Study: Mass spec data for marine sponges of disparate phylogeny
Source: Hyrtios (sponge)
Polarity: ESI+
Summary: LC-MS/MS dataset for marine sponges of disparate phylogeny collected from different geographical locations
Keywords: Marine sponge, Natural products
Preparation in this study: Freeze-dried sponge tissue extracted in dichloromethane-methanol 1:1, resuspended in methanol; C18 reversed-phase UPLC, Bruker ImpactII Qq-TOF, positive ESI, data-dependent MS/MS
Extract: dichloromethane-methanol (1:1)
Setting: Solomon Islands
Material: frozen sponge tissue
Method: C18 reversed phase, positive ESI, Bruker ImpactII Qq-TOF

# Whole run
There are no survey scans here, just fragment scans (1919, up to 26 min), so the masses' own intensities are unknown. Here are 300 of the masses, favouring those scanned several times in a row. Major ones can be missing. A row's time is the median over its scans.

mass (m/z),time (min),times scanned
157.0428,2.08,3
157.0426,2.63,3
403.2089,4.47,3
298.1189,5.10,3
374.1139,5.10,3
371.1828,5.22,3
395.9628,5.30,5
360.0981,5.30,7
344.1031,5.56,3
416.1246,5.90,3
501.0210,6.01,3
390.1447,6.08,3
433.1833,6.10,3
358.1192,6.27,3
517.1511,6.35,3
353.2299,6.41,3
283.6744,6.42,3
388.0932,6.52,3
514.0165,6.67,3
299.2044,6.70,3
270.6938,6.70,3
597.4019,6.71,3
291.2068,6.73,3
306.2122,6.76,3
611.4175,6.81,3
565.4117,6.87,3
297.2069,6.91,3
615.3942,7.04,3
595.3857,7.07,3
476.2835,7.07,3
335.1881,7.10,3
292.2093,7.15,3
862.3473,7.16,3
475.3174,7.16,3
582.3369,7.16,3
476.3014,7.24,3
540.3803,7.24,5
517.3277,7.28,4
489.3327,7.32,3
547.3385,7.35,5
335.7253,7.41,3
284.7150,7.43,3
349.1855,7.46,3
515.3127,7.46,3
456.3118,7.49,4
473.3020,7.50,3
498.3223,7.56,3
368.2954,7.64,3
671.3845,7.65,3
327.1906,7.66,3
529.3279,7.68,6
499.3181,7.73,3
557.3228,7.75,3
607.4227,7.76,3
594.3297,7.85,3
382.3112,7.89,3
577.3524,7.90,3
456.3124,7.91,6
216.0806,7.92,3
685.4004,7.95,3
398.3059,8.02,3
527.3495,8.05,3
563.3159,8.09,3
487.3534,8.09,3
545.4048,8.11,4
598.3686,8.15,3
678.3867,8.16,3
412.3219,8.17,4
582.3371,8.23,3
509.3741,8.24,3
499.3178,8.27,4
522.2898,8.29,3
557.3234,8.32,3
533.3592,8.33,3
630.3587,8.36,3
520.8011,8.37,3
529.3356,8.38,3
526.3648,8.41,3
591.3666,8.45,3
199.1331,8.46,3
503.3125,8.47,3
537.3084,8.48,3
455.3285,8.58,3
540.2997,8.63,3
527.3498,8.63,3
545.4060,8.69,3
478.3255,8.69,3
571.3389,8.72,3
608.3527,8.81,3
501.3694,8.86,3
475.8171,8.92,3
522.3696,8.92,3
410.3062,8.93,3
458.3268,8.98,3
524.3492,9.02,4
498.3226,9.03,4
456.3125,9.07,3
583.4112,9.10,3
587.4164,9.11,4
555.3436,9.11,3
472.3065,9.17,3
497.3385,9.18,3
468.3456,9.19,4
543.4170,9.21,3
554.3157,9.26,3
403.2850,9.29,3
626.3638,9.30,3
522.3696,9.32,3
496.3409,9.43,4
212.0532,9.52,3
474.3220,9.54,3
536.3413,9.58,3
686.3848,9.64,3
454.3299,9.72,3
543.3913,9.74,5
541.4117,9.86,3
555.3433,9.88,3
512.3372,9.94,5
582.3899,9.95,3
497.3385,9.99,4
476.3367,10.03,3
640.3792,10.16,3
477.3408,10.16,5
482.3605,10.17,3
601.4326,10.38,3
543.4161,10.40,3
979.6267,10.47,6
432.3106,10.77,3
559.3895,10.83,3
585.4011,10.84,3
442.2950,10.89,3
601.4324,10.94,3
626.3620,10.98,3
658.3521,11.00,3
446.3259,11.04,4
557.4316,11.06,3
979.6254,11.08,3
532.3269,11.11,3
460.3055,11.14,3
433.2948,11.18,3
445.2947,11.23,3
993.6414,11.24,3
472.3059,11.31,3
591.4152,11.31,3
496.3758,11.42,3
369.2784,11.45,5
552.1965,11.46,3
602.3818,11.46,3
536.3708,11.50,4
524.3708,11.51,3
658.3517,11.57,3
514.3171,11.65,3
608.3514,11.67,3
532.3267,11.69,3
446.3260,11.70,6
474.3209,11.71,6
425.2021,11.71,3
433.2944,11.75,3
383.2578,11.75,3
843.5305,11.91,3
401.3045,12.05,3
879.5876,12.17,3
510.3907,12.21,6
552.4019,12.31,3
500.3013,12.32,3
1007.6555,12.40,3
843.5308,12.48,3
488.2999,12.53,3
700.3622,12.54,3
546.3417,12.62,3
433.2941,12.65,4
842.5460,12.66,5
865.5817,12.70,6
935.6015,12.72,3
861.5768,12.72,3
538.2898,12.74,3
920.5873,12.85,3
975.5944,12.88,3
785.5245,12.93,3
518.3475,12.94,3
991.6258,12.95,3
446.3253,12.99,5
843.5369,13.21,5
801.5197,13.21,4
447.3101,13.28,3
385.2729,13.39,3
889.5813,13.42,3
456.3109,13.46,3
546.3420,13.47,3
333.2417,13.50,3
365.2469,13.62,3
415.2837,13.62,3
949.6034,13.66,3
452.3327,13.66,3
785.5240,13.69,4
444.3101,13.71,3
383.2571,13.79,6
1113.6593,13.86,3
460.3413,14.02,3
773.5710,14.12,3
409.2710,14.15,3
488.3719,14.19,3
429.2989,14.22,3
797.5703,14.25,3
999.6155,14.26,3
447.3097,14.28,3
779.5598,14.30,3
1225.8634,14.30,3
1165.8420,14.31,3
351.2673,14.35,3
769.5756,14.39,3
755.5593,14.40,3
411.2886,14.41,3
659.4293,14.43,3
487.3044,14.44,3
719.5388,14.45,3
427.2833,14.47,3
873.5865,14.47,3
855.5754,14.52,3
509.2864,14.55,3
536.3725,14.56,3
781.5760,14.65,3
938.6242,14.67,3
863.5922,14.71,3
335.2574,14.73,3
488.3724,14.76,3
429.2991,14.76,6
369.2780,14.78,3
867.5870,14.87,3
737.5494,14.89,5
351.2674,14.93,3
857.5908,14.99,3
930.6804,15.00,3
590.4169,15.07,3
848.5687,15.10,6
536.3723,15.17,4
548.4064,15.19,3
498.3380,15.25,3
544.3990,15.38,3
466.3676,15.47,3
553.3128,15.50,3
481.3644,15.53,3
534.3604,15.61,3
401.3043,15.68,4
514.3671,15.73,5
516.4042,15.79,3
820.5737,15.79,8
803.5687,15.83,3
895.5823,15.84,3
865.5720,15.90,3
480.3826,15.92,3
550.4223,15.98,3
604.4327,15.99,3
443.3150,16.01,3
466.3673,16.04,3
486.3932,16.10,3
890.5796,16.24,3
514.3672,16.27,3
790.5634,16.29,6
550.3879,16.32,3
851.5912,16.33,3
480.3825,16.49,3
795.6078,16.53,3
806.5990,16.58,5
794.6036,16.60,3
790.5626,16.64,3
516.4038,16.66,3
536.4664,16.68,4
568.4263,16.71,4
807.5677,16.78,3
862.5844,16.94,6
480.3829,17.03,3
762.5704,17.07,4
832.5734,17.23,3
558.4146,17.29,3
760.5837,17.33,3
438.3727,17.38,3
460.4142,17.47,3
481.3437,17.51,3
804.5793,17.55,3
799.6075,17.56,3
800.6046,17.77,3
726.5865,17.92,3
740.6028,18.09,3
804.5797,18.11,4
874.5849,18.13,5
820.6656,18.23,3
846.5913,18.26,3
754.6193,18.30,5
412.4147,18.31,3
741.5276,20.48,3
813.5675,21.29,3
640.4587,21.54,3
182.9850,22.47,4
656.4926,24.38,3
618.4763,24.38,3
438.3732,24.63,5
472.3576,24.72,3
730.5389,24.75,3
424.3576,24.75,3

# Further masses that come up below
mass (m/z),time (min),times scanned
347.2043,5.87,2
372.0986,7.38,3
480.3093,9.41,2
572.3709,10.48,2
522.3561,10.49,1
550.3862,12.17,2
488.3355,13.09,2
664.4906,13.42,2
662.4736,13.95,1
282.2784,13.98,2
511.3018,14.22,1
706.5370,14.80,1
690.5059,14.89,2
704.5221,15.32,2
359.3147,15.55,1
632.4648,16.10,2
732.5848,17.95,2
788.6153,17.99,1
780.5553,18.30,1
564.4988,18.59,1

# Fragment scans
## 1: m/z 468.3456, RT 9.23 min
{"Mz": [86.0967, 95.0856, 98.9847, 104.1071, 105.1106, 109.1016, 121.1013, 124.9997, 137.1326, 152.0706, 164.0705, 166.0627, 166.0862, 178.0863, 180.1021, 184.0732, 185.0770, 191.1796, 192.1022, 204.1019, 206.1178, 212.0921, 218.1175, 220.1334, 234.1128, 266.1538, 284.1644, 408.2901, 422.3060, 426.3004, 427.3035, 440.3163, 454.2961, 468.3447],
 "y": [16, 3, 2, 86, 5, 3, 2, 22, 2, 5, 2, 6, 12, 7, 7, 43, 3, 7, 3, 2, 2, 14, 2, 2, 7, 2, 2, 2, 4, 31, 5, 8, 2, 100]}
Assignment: Probably LPC O-15:0, C23H50NO6P, as [M+H]+. (p = 0.75).
Peaks: m/z 86.0967 C5H12N+; m/z 104.1071 C5H14NO+; m/z 124.9997 C2H6O4P+; m/z 152.0706 C8H10NO2+; m/z 166.0627 C5H13NO3P+; m/z 166.0862 C9H12NO2+; m/z 178.0863 C10H12NO2+; m/z 180.1021 C10H14NO2+; m/z 184.0732 C5H15NO4P+; m/z 468.3447 C23H51NO6P+ precursor

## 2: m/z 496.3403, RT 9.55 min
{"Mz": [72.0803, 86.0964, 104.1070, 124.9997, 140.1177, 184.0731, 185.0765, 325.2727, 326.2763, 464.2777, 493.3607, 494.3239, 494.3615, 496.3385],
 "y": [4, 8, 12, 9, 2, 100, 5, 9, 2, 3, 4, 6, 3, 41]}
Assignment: [M+H]+ of LPC 16:0, C24H50NO7P (rule-based lipid annotation).
Peaks: m/z 72.0803 C4H10N+; m/z 86.0964 C5H12N+; m/z 104.1070 C5H14NO+; m/z 124.9997 C2H6O4P+; m/z 184.0731 C5H15NO4P+; m/z 325.2727 C20H37O3+; m/z 496.3385 C24H51NO7P+ precursor

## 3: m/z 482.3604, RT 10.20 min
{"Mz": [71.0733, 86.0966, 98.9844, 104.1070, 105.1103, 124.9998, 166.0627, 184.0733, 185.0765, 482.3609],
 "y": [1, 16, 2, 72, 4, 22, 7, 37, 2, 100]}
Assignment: LPC O-16:0, C24H52NO6P, [M+H]+ (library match).
Peaks: m/z 86.0966 C5H12N+; m/z 98.9844 H4O4P+; m/z 104.1070 C5H14NO+; m/z 124.9998 C2H6O4P+; m/z 166.0627 C5H13NO3P+; m/z 184.0733 C5H15NO4P+; m/z 482.3609 C24H53NO6P+ precursor

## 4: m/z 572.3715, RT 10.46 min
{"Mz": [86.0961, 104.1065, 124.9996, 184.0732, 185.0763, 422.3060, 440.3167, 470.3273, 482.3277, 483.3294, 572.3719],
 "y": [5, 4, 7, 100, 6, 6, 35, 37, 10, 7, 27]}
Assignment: [M+H]+ of LPC 22:4, C30H54NO7P (rule-based lipid annotation).
Peaks: m/z 86.0961 C5H12N+; m/z 104.1065 C5H14NO+; m/z 124.9996 C2H6O4P+; m/z 184.0732 C5H15NO4P+; m/z 422.3060 C28H40NO2+; m/z 440.3167 C28H42NO3+; m/z 470.3273 C29H44NO4+; m/z 482.3277 C30H44NO4+; m/z 572.3719 C30H55NO7P+ precursor

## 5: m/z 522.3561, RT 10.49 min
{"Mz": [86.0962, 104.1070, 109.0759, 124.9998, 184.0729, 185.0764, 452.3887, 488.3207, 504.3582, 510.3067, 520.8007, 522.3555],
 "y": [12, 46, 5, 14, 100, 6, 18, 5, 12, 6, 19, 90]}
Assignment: Level 3: LPC 18:1 | C26H52NO7P | [M+H]+.
Peaks: m/z 86.0962 C5H12N+; m/z 104.1070 C5H14NO+; m/z 124.9998 C2H6O4P+; m/z 184.0729 C5H15NO4P+; m/z 522.3555 C26H53NO7P+ precursor

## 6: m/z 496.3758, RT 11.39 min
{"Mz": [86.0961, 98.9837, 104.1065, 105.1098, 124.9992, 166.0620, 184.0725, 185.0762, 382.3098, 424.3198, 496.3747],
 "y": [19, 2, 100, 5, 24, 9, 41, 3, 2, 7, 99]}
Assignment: Probably LPC O-17:0, C25H54NO6P, as [M+H]+. (p = 0.79).
Peaks: m/z 86.0961 C5H12N+; m/z 104.1065 C5H14NO+; m/z 124.9992 C2H6O4P+; m/z 166.0620 C5H13NO3P+; m/z 184.0725 C5H15NO4P+; m/z 424.3198 C21H47NO5P+ (C4H8O lost); m/z 496.3747 C25H55NO6P+ precursor

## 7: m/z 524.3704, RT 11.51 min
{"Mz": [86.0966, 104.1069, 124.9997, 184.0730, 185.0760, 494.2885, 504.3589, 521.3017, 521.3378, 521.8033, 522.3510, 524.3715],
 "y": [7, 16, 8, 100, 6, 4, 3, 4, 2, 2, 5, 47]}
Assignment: Fragments are those of a lysophosphatidylcholine. Mass fits LPC 18:0, C26H54NO7P, as [M+H]+.
Peaks: m/z 86.0966 C5H12N+; m/z 104.1069 C5H14NO+; m/z 124.9997 C2H6O4P+; m/z 184.0730 C5H15NO4P+; m/z 524.3715 C26H55NO7P+ precursor

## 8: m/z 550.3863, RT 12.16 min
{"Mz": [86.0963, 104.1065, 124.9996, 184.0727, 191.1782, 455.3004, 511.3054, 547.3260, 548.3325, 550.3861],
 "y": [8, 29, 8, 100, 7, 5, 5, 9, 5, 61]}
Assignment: [M+H]+ of LPC 20:1, C28H56NO7P (rule-based lipid annotation).
Peaks: m/z 86.0963 C5H12N+; m/z 104.1065 C5H14NO+; m/z 124.9996 C2H6O4P+; m/z 184.0727 C5H15NO4P+; m/z 550.3861 C28H57NO7P+ precursor

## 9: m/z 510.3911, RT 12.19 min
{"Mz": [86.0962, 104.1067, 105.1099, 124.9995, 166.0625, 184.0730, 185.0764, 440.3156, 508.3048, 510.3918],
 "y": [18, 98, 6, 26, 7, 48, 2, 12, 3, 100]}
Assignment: C26H56NO6P, seen as [M+H]+: LPC O-18:0. Branching and the place of the chain on the backbone are not determined.
Peaks: m/z 86.0962 C5H12N+; m/z 104.1067 C5H14NO+; m/z 124.9995 C2H6O4P+; m/z 166.0625 C5H13NO3P+; m/z 184.0730 C5H15NO4P+; m/z 510.3918 C26H57NO6P+ precursor

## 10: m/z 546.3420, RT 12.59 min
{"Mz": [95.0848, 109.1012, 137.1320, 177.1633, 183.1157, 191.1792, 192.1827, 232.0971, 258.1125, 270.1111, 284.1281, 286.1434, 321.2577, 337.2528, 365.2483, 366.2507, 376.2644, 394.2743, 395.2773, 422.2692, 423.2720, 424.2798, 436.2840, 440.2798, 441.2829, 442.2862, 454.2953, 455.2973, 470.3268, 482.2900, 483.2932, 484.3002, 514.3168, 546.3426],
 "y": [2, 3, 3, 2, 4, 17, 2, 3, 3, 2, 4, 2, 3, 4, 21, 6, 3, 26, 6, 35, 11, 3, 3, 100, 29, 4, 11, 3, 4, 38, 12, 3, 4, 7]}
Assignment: Tentatively COC1CC2C3(C)CCC4C(C)(C)CCCC4(C)C3CC(OC(C)=O)C2(C)C2=C1C(=O)N(CC(=O)O)C2OC or a related isomer (C31H47NO7, [M+H]+). (p = 0.50).
Possible structures for C31H47NO7 [M+H]+ (probability): COC1CC2C3(C)CCC4C(C)(C)CCCC4(C)C3CC(OC(C)=O)C2(C)C2=C1C(=O)N(CC(=O)O)C2OC 19%; something else 81%
Peaks: m/z 183.1157 C14H15+; m/z 365.2483 C25H33O2+; m/z 394.2743 C26H36NO2+; m/z 440.2798 C27H38NO4+; m/z 454.2953 C28H40NO4+ (C3H8O3 lost); m/z 482.2900 C29H40NO5+; m/z 514.3168 C30H44NO6+ (CH4O lost); m/z 546.3426 C31H48NO7+ precursor

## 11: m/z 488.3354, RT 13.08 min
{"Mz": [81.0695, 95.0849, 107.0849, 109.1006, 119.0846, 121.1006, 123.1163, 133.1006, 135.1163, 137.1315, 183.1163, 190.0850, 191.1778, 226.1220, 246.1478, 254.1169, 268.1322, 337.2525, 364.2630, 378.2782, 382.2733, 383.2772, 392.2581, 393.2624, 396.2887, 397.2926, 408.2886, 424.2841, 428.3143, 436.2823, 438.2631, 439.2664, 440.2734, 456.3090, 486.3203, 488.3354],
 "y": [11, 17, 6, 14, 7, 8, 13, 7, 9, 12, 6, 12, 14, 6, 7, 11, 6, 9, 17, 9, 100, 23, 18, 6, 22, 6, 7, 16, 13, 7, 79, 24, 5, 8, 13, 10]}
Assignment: Tentatively COC1CC2C3(C)CCC4C(C)(C)CCCC4(C)C3CC(OC(C)=O)C2(C)C2=C1C(OC)NC2=O or a related isomer (C29H45NO5, [M+H]+). (p = 0.51).
Possible structures for C29H45NO5 [M+H]+ (probability): COC1CC2C3(C)CCC4C(C)(C)CCCC4(C)C3CC(OC(C)=O)C2(C)C2=C1C(OC)NC2=O 35%; something else 65%
Peaks: m/z 81.0695 C6H9+; m/z 95.0849 C7H11+; m/z 107.0849 C8H11+; m/z 109.1006 C8H13+; m/z 119.0846 C9H11+; m/z 121.1006 C9H13+; m/z 123.1163 C9H15+; m/z 133.1006 C10H13+; m/z 135.1163 C10H15+; m/z 137.1315 C10H17+; m/z 183.1163 C14H15+; m/z 190.0850 C11H12NO2+; m/z 226.1220 C15H16NO+; m/z 246.1478 C15H20NO2+; m/z 254.1169 C16H16NO2+; m/z 268.1322 C17H18NO2+; m/z 337.2525 C24H33O+; m/z 378.2782 C26H36NO+; m/z 382.2733 C25H36NO2+; m/z 392.2581 C26H34NO2+; m/z 396.2887 C26H38NO2+ (C3H8O3 lost); m/z 408.2886 C27H38NO2+; m/z 424.2841 C27H38NO3+; m/z 428.3143 C27H42NO3+ (C2H4O2 lost); m/z 436.2823 C28H38NO3+; m/z 456.3090 C28H42NO4+ (CH4O lost); m/z 488.3354 C29H46NO5+ precursor

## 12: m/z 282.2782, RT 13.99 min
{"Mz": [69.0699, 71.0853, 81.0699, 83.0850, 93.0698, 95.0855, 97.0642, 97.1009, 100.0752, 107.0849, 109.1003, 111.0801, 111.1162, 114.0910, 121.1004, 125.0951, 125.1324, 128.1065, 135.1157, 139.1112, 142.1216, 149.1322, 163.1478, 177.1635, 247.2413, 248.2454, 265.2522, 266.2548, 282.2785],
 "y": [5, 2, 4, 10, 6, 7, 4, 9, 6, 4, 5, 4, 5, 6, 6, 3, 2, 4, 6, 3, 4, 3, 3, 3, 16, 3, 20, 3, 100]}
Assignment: [M+H]+ of FA 18:1 amide, C18H35NO; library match, given at the level the spectrum supports.
Peaks: m/z 69.0699 C5H9+; m/z 71.0853 C5H11+; m/z 81.0699 C6H9+; m/z 83.0850 C6H11+; m/z 93.0698 C7H9+; m/z 95.0855 C7H11+; m/z 97.0642 C6H9O+; m/z 97.1009 C7H13+; m/z 100.0752 C5H10NO+; m/z 107.0849 C8H11+; m/z 109.1003 C8H13+; m/z 111.0801 C7H11O+; m/z 111.1162 C8H15+; m/z 114.0910 C6H12NO+; m/z 121.1004 C9H13+; m/z 125.0951 C8H13O+; m/z 128.1065 C7H14NO+; m/z 135.1157 C10H15+; m/z 139.1112 C9H15O+; m/z 142.1216 C8H16NO+; m/z 149.1322 C11H17+; m/z 247.2413 C18H31+ (H2O + NH3 lost); m/z 265.2522 C18H33O+ (NH3 lost); m/z 282.2785 C18H36NO+ precursor

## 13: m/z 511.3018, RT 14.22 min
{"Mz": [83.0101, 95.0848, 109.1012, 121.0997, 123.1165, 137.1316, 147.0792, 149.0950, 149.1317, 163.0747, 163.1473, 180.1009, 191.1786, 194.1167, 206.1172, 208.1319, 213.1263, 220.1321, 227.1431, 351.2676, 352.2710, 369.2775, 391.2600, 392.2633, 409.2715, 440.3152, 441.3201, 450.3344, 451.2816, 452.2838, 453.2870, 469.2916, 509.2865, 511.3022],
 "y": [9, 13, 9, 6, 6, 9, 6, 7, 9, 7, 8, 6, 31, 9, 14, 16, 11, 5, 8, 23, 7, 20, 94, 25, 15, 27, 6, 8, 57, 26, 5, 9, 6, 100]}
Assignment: Level 3: C29H44O6 | [M+Na]+ | COC(=O)C1OC=C2C(OC(C)=O)CC3C4(C)CCC5C(C)(C)CCCC5(C)C4CC(O)C3(C)C21 or isomer.
Peaks: m/z 83.0101 C2H4NaO2+; m/z 95.0848 C7H11+; m/z 109.1012 C8H13+; m/z 123.1165 C9H15+; m/z 137.1316 C10H17+; m/z 147.0792 C10H11O+; m/z 149.0950 C10H13O+; m/z 149.1317 C11H17+; m/z 163.0747 C10H11O2+; m/z 163.1473 C12H19+; m/z 213.1263 C15H17O+; m/z 227.1431 C16H19O+; m/z 351.2676 C25H35O+; m/z 451.2816 C27H40NaO4+ (C2H4O2 lost); m/z 511.3022 C29H44NaO6+ precursor

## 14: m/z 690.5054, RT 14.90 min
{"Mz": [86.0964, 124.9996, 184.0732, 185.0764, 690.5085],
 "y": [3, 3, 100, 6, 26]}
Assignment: Lipid: PC 29:1 (C37H72NO8P, [M+H]+).
Peaks: m/z 184.0732 C5H15NO4P+; m/z 690.5085 C37H73NO8P+ precursor

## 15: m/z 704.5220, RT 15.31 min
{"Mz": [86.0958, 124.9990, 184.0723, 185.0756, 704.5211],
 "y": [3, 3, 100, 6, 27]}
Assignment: Fragments are those of a phosphatidylcholine. Mass fits PC 30:1, C38H74NO8P, as [M+H]+.
Peaks: m/z 184.0723 C5H15NO4P+; m/z 704.5211 C38H75NO8P+ precursor

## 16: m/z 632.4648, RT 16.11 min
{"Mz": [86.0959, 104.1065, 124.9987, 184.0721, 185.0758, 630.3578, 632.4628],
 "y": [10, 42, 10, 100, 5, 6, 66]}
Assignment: Probably LPC 26:2, C34H66NO7P, as [M+H]+. (p = 0.71).
Peaks: m/z 86.0959 C5H12N+; m/z 104.1065 C5H14NO+; m/z 124.9987 C2H6O4P+; m/z 184.0721 C5H15NO4P+; m/z 632.4628 C34H67NO7P+ precursor

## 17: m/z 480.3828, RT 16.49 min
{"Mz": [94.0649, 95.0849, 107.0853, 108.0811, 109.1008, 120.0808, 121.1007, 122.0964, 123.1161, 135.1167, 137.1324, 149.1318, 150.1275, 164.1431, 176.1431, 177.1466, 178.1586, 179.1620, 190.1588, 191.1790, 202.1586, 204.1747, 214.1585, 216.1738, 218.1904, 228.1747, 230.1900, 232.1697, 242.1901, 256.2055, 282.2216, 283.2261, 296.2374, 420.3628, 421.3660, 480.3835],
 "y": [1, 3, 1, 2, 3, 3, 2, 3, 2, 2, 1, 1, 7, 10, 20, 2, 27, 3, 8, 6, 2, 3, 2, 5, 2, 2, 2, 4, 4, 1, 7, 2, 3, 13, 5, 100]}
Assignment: Tentatively CCC(C)Cn1cc2c(c1)C1(C)C(OC(C)=O)CC3C4(C)CCCC(C)(C)C4CCC3(C)C1C=C2 or a related isomer (C32H49NO2, [M+H]+). (p = 0.51).
Possible structures for C32H49NO2 [M+H]+ (probability): CCC(C)Cn1cc2c(c1)C1(C)C(OC(C)=O)CC3C4(C)CCCC(C)(C)C4CCC3(C)C1C=C2 18%; CC(=O)OC1CCC2(C)C(CCC3(C)C2CC=C2C4CC(C)(C)CCC4(C#N)CCC23C)C1(C)C 4%; C=C(C)C1CCC2(C#N)CCC3(C)C(CCC4C5(C)CCC(OC(C)=O)C(C)(C)C5CCC43C)C12 3%; something else 75%
Peaks: m/z 94.0649 C6H8N+; m/z 95.0849 C7H11+; m/z 107.0853 C8H11+; m/z 108.0811 C7H10N+; m/z 109.1008 C8H13+; m/z 120.0808 C8H10N+; m/z 121.1007 C9H13+; m/z 122.0964 C8H12N+; m/z 123.1161 C9H15+; m/z 135.1167 C10H15+; m/z 137.1324 C10H17+; m/z 149.1318 C11H17+; m/z 150.1275 C10H16N+; m/z 164.1431 C11H18N+; m/z 176.1431 C12H18N+; m/z 178.1586 C12H20N+; m/z 190.1588 C13H20N+; m/z 202.1586 C14H20N+; m/z 204.1747 C14H22N+; m/z 214.1585 C15H20N+; m/z 216.1738 C15H22N+; m/z 218.1904 C15H24N+; m/z 228.1747 C16H22N+; m/z 230.1900 C16H24N+; m/z 232.1697 C15H22NO+; m/z 242.1901 C17H24N+; m/z 256.2055 C18H26N+; m/z 282.2216 C20H28N+; m/z 296.2374 C21H30N+; m/z 420.3628 C30H46N+ (C2H4O2 lost); m/z 480.3835 C32H50NO2+ precursor

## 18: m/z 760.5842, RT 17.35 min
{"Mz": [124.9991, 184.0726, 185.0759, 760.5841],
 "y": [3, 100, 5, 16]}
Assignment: [M+H]+ of PC 34:1, C42H82NO8P (rule-based lipid annotation).
Peaks: m/z 184.0726 C5H15NO4P+; m/z 760.5841 C42H83NO8P+ precursor

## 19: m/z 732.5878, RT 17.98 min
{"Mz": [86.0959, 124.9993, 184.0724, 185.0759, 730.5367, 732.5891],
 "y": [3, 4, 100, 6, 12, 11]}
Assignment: ether phosphatidylcholine; PC O-33:1; C41H82NO7P; [M+H]+. Only the total of carbons and double bonds is known.
Peaks: m/z 184.0724 C5H15NO4P+; m/z 732.5891 C41H83NO7P+ precursor

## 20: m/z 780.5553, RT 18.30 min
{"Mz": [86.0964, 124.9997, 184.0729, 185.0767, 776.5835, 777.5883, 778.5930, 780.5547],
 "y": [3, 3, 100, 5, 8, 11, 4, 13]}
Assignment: Lipid: PC 36:5 (C44H78NO8P, [M+H]+). Only the total of carbons and double bonds is known.
Peaks: m/z 184.0729 C5H15NO4P+; m/z 780.5547 C44H79NO8P+ precursor

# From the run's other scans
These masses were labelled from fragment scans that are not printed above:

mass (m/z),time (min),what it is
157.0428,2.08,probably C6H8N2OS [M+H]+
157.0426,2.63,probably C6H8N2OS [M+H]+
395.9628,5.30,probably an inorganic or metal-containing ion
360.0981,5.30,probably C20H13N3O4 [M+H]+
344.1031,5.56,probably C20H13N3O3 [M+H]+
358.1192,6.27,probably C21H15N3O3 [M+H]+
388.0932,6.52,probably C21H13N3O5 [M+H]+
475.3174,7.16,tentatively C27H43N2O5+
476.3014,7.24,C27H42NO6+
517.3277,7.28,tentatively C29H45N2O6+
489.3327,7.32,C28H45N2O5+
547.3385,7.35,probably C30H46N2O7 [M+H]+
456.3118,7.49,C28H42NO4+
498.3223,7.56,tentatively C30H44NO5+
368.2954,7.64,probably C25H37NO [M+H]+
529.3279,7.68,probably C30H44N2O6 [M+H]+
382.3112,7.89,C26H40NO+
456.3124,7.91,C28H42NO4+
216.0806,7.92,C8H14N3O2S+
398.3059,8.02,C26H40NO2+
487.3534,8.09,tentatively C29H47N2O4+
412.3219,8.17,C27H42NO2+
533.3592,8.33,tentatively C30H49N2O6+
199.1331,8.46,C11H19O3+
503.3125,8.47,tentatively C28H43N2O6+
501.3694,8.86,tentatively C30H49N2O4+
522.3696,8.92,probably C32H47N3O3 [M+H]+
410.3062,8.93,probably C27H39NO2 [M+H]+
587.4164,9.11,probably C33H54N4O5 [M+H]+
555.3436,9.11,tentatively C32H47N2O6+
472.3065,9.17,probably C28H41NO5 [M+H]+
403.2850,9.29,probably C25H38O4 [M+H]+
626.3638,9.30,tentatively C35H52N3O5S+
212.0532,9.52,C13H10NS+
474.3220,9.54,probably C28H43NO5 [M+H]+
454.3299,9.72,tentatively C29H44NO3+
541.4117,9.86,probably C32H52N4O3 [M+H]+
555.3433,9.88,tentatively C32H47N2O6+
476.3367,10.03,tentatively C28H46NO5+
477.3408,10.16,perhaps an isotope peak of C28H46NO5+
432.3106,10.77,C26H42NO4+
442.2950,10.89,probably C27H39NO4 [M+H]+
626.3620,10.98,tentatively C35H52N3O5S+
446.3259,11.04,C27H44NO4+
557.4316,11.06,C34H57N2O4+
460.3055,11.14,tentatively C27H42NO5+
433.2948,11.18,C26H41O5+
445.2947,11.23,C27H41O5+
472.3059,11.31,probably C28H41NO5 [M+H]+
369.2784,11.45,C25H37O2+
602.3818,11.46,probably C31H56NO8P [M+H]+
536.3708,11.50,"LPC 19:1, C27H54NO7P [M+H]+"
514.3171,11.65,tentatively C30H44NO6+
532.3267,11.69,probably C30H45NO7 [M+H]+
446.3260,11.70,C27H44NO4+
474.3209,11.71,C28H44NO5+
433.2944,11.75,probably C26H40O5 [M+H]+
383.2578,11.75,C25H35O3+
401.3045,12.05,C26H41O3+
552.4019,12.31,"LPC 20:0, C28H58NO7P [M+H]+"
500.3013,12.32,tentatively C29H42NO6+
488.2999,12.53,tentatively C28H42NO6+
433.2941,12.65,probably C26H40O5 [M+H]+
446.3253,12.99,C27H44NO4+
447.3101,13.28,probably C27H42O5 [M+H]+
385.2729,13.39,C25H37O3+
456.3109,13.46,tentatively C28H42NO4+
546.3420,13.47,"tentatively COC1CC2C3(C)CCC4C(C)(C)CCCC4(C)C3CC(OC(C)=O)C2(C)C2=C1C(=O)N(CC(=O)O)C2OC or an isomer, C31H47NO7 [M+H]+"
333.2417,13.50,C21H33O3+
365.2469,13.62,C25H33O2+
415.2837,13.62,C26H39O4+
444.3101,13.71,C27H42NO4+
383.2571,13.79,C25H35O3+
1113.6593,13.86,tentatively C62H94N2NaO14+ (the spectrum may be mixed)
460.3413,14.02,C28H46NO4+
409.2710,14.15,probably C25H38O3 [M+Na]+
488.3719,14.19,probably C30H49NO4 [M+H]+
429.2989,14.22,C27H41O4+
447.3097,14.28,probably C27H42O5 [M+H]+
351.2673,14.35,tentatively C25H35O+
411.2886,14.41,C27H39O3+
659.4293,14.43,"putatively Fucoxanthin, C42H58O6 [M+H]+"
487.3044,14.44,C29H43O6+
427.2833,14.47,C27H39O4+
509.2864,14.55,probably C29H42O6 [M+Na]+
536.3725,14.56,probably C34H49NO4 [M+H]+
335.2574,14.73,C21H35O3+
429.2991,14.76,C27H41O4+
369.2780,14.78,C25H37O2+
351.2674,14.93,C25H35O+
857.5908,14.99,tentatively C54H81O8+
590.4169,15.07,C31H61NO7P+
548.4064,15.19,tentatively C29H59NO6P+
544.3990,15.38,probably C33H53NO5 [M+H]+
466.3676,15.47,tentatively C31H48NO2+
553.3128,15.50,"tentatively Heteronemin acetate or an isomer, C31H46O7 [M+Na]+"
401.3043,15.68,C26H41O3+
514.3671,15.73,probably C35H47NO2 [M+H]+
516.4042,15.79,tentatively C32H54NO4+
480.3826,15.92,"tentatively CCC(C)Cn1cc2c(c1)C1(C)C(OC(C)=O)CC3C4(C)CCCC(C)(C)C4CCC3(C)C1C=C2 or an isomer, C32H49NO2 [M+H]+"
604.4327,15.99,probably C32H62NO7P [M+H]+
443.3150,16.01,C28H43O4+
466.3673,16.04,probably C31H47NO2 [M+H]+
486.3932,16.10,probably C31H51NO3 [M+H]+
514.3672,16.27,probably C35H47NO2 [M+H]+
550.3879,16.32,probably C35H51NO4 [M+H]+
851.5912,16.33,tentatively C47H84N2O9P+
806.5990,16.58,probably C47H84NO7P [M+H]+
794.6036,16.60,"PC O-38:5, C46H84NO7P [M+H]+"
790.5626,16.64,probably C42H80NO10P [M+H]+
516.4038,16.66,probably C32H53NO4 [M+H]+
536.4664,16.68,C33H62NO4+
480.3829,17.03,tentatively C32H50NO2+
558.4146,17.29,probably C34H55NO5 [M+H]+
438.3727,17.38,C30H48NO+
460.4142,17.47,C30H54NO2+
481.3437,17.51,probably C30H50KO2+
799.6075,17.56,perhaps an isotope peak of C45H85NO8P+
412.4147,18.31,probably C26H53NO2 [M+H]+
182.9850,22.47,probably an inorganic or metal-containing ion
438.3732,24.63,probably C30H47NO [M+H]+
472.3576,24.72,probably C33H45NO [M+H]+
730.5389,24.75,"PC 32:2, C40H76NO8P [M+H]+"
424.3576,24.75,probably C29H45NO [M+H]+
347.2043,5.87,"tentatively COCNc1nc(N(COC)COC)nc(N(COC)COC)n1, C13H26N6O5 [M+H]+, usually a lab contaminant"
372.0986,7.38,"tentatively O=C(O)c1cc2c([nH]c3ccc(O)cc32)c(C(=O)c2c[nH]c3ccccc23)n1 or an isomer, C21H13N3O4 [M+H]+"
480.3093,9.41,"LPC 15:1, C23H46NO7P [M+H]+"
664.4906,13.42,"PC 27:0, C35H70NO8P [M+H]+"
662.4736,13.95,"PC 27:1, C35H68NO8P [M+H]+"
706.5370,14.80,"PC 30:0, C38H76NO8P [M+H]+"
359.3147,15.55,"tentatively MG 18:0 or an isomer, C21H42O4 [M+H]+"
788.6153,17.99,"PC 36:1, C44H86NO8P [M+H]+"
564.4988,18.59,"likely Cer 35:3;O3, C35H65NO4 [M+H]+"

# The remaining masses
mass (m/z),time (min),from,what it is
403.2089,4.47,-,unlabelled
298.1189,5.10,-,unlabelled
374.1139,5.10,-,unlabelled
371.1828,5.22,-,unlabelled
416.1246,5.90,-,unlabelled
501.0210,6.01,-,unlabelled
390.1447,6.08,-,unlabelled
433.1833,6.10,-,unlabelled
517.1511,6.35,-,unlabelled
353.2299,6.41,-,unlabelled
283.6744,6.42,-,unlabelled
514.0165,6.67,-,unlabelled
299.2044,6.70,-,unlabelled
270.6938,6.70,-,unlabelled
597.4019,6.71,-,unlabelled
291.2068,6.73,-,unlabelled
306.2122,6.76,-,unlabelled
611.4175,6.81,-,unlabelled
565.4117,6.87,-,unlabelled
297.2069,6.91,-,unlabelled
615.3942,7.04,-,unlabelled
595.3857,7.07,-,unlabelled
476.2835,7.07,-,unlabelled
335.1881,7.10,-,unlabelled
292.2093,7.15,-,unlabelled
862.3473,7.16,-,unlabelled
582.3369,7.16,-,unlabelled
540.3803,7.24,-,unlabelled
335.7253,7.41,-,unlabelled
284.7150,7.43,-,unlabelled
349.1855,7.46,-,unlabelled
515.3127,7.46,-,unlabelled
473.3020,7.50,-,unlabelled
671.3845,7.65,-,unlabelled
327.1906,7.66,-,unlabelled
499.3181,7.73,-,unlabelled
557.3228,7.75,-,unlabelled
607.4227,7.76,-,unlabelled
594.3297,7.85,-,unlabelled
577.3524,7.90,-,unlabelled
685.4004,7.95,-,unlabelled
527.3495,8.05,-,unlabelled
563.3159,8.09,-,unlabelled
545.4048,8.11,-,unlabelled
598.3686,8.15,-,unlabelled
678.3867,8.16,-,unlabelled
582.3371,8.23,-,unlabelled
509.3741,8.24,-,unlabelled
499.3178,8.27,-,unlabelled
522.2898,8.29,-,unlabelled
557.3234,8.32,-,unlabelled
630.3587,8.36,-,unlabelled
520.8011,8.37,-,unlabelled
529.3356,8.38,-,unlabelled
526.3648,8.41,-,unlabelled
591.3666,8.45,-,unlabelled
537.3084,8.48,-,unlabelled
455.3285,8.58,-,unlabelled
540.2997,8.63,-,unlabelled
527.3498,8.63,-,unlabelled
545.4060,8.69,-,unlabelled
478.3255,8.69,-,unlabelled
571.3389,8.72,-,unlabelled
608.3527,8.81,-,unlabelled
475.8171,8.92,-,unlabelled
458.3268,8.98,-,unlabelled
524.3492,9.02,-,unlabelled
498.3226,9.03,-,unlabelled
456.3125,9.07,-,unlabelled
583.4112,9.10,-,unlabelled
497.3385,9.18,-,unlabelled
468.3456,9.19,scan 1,"likely LPC O-15:0, C23H50NO6P [M+H]+"
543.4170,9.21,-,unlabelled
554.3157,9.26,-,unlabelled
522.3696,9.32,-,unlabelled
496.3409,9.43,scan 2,"LPC 16:0, C24H50NO7P [M+H]+"
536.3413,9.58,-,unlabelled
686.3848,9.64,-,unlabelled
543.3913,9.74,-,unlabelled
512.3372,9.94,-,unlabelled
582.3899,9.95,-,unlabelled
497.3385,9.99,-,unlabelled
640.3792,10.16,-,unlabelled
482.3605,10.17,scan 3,"putatively LPC O-16:0, C24H52NO6P [M+H]+"
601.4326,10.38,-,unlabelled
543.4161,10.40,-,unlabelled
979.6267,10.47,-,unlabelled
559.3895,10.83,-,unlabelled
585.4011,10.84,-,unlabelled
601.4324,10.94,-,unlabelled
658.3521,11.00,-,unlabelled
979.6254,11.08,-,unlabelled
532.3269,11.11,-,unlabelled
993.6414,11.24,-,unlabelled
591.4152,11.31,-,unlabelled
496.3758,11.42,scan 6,"likely LPC O-17:0, C25H54NO6P [M+H]+"
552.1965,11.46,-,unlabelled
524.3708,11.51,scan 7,"LPC 18:0, C26H54NO7P [M+H]+"
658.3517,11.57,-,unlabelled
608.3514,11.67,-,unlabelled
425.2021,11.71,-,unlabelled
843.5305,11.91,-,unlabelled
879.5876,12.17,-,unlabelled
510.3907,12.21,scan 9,"putatively LPC O-18:0, C26H56NO6P [M+H]+"
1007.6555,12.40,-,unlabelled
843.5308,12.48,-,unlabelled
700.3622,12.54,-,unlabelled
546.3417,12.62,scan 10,"tentatively COC1CC2C3(C)CCC4C(C)(C)CCCC4(C)C3CC(OC(C)=O)C2(C)C2=C1C(=O)N(CC(=O)O)C2OC or an isomer, C31H47NO7 [M+H]+"
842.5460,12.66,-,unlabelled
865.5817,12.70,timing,probably [2M+H]+ of the molecule that gives 433.2941 (C26H40O5)
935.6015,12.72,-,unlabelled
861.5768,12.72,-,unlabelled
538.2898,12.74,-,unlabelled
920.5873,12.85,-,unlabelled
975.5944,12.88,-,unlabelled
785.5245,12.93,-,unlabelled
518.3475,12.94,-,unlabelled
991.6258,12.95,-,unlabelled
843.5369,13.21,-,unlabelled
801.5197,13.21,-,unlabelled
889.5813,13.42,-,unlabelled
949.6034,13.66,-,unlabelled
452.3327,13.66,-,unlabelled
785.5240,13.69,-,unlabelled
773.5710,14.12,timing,probably [2M+H]+ of the molecule that gives 409.2710 (C25H38O3)
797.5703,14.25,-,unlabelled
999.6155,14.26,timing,probably [2M+Na]+ of the molecule that gives 511.3018 (C29H44O6)
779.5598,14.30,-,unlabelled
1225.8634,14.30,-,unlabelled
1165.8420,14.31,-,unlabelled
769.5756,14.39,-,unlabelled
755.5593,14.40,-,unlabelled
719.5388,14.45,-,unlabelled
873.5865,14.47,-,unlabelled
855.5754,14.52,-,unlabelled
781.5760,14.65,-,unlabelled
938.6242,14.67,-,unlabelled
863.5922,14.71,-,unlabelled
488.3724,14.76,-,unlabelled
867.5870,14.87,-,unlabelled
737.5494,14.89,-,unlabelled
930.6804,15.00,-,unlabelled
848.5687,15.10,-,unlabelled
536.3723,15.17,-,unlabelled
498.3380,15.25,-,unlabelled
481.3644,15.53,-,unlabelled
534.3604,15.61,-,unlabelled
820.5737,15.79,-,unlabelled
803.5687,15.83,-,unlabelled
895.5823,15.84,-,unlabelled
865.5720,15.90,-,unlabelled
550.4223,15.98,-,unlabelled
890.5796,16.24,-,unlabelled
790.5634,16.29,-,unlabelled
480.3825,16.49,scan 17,"tentatively CCC(C)Cn1cc2c(c1)C1(C)C(OC(C)=O)CC3C4(C)CCCC(C)(C)C4CCC3(C)C1C=C2 or an isomer, C32H49NO2 [M+H]+"
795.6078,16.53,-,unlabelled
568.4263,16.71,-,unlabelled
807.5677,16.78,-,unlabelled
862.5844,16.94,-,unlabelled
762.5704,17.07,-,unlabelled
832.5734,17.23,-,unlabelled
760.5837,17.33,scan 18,"PC 34:1, C42H82NO8P [M+H]+"
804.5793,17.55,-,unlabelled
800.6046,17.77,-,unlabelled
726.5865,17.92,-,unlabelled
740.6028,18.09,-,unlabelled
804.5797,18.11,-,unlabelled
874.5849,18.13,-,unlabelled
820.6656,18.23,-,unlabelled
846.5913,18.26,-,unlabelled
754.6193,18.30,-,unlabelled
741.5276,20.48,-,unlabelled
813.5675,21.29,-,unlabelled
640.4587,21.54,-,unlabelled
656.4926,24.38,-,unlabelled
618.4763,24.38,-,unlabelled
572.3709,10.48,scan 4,"LPC 22:4, C30H54NO7P [M+H]+"
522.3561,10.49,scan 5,"LPC 18:1, C26H52NO7P [M+H]+"
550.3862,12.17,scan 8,"LPC 20:1, C28H56NO7P [M+H]+"
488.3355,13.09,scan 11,"tentatively COC1CC2C3(C)CCC4C(C)(C)CCCC4(C)C3CC(OC(C)=O)C2(C)C2=C1C(OC)NC2=O or an isomer, C29H45NO5 [M+H]+"
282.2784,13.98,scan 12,"putatively FA 18:1 amide, C18H35NO [M+H]+, usually a lab contaminant"
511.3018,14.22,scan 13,"tentatively COC(=O)C1OC=C2C(OC(C)=O)CC3C4(C)CCC5C(C)(C)CCCC5(C)C4CC(O)C3(C)C21 or an isomer, C29H44O6 [M+Na]+"
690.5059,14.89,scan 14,"PC 29:1, C37H72NO8P [M+H]+"
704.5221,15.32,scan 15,"PC 30:1, C38H74NO8P [M+H]+"
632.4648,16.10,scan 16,"likely LPC 26:2, C34H66NO7P [M+H]+"
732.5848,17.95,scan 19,"PC O-33:1, C41H82NO7P [M+H]+"
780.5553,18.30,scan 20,"PC 36:5, C44H78NO8P [M+H]+"

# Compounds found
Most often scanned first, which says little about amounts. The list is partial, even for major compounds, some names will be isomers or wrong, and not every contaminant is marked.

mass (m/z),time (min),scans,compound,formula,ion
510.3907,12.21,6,putatively LPC O-18:0,C26H56NO6P,[M+H]+
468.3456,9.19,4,likely LPC O-15:0,C23H50NO6P,[M+H]+
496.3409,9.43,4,LPC 16:0,C24H50NO7P,[M+H]+
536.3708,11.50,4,LPC 19:1,C27H54NO7P,[M+H]+
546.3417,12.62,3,tentatively COC1CC2C3(C)CCC4C(C)(C)CCCC4(C)C3CC(OC(C)=O)C2(C)C2=C1C(=O)N(CC(=O)O)C2OC or an isomer,C31H47NO7,[M+H]+
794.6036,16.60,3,PC O-38:5,C46H84NO7P,[M+H]+
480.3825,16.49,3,tentatively CCC(C)Cn1cc2c(c1)C1(C)C(OC(C)=O)CC3C4(C)CCCC(C)(C)C4CCC3(C)C1C=C2 or an isomer,C32H49NO2,[M+H]+
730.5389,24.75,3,PC 32:2,C40H76NO8P,[M+H]+
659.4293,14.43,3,putatively Fucoxanthin,C42H58O6,[M+H]+
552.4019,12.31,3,LPC 20:0,C28H58NO7P,[M+H]+
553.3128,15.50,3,tentatively Heteronemin acetate or an isomer,C31H46O7,[M+Na]+
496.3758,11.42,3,likely LPC O-17:0,C25H54NO6P,[M+H]+
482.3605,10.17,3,putatively LPC O-16:0,C24H52NO6P,[M+H]+
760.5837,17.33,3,PC 34:1,C42H82NO8P,[M+H]+
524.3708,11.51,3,LPC 18:0,C26H54NO7P,[M+H]+
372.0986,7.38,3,tentatively O=C(O)c1cc2c([nH]c3ccc(O)cc32)c(C(=O)c2c[nH]c3ccccc23)n1 or an isomer,C21H13N3O4,[M+H]+
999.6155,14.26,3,tentatively COC(=O)C1OC=C2C(OC(C)=O)CC3C4(C)CCC5C(C)(C)CCCC5(C)C4CC(O)C3(C)C21 or an isomer,C29H44O6,probably [2M+Na]+
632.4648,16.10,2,likely LPC 26:2,C34H66NO7P,[M+H]+
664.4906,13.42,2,PC 27:0,C35H70NO8P,[M+H]+
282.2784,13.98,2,"putatively FA 18:1 amide, usually a lab contaminant",C18H35NO,[M+H]+
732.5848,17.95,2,PC O-33:1,C41H82NO7P,[M+H]+
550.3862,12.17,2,LPC 20:1,C28H56NO7P,[M+H]+
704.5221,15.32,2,PC 30:1,C38H74NO8P,[M+H]+
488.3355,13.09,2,tentatively COC1CC2C3(C)CCC4C(C)(C)CCCC4(C)C3CC(OC(C)=O)C2(C)C2=C1C(OC)NC2=O or an isomer,C29H45NO5,[M+H]+
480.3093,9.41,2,LPC 15:1,C23H46NO7P,[M+H]+
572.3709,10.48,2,LPC 22:4,C30H54NO7P,[M+H]+
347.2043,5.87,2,"tentatively COCNc1nc(N(COC)COC)nc(N(COC)COC)n1, usually a lab contaminant",C13H26N6O5,[M+H]+
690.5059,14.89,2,PC 29:1,C37H72NO8P,[M+H]+
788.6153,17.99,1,PC 36:1,C44H86NO8P,[M+H]+
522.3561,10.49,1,LPC 18:1,C26H52NO7P,[M+H]+
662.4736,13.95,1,PC 27:1,C35H68NO8P,[M+H]+
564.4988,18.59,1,likely Cer 35:3;O3,C35H65NO4,[M+H]+
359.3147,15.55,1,tentatively MG 18:0 or an isomer,C21H42O4,[M+H]+
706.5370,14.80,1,PC 30:0,C38H76NO8P,[M+H]+
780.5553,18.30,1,PC 36:5,C44H78NO8P,[M+H]+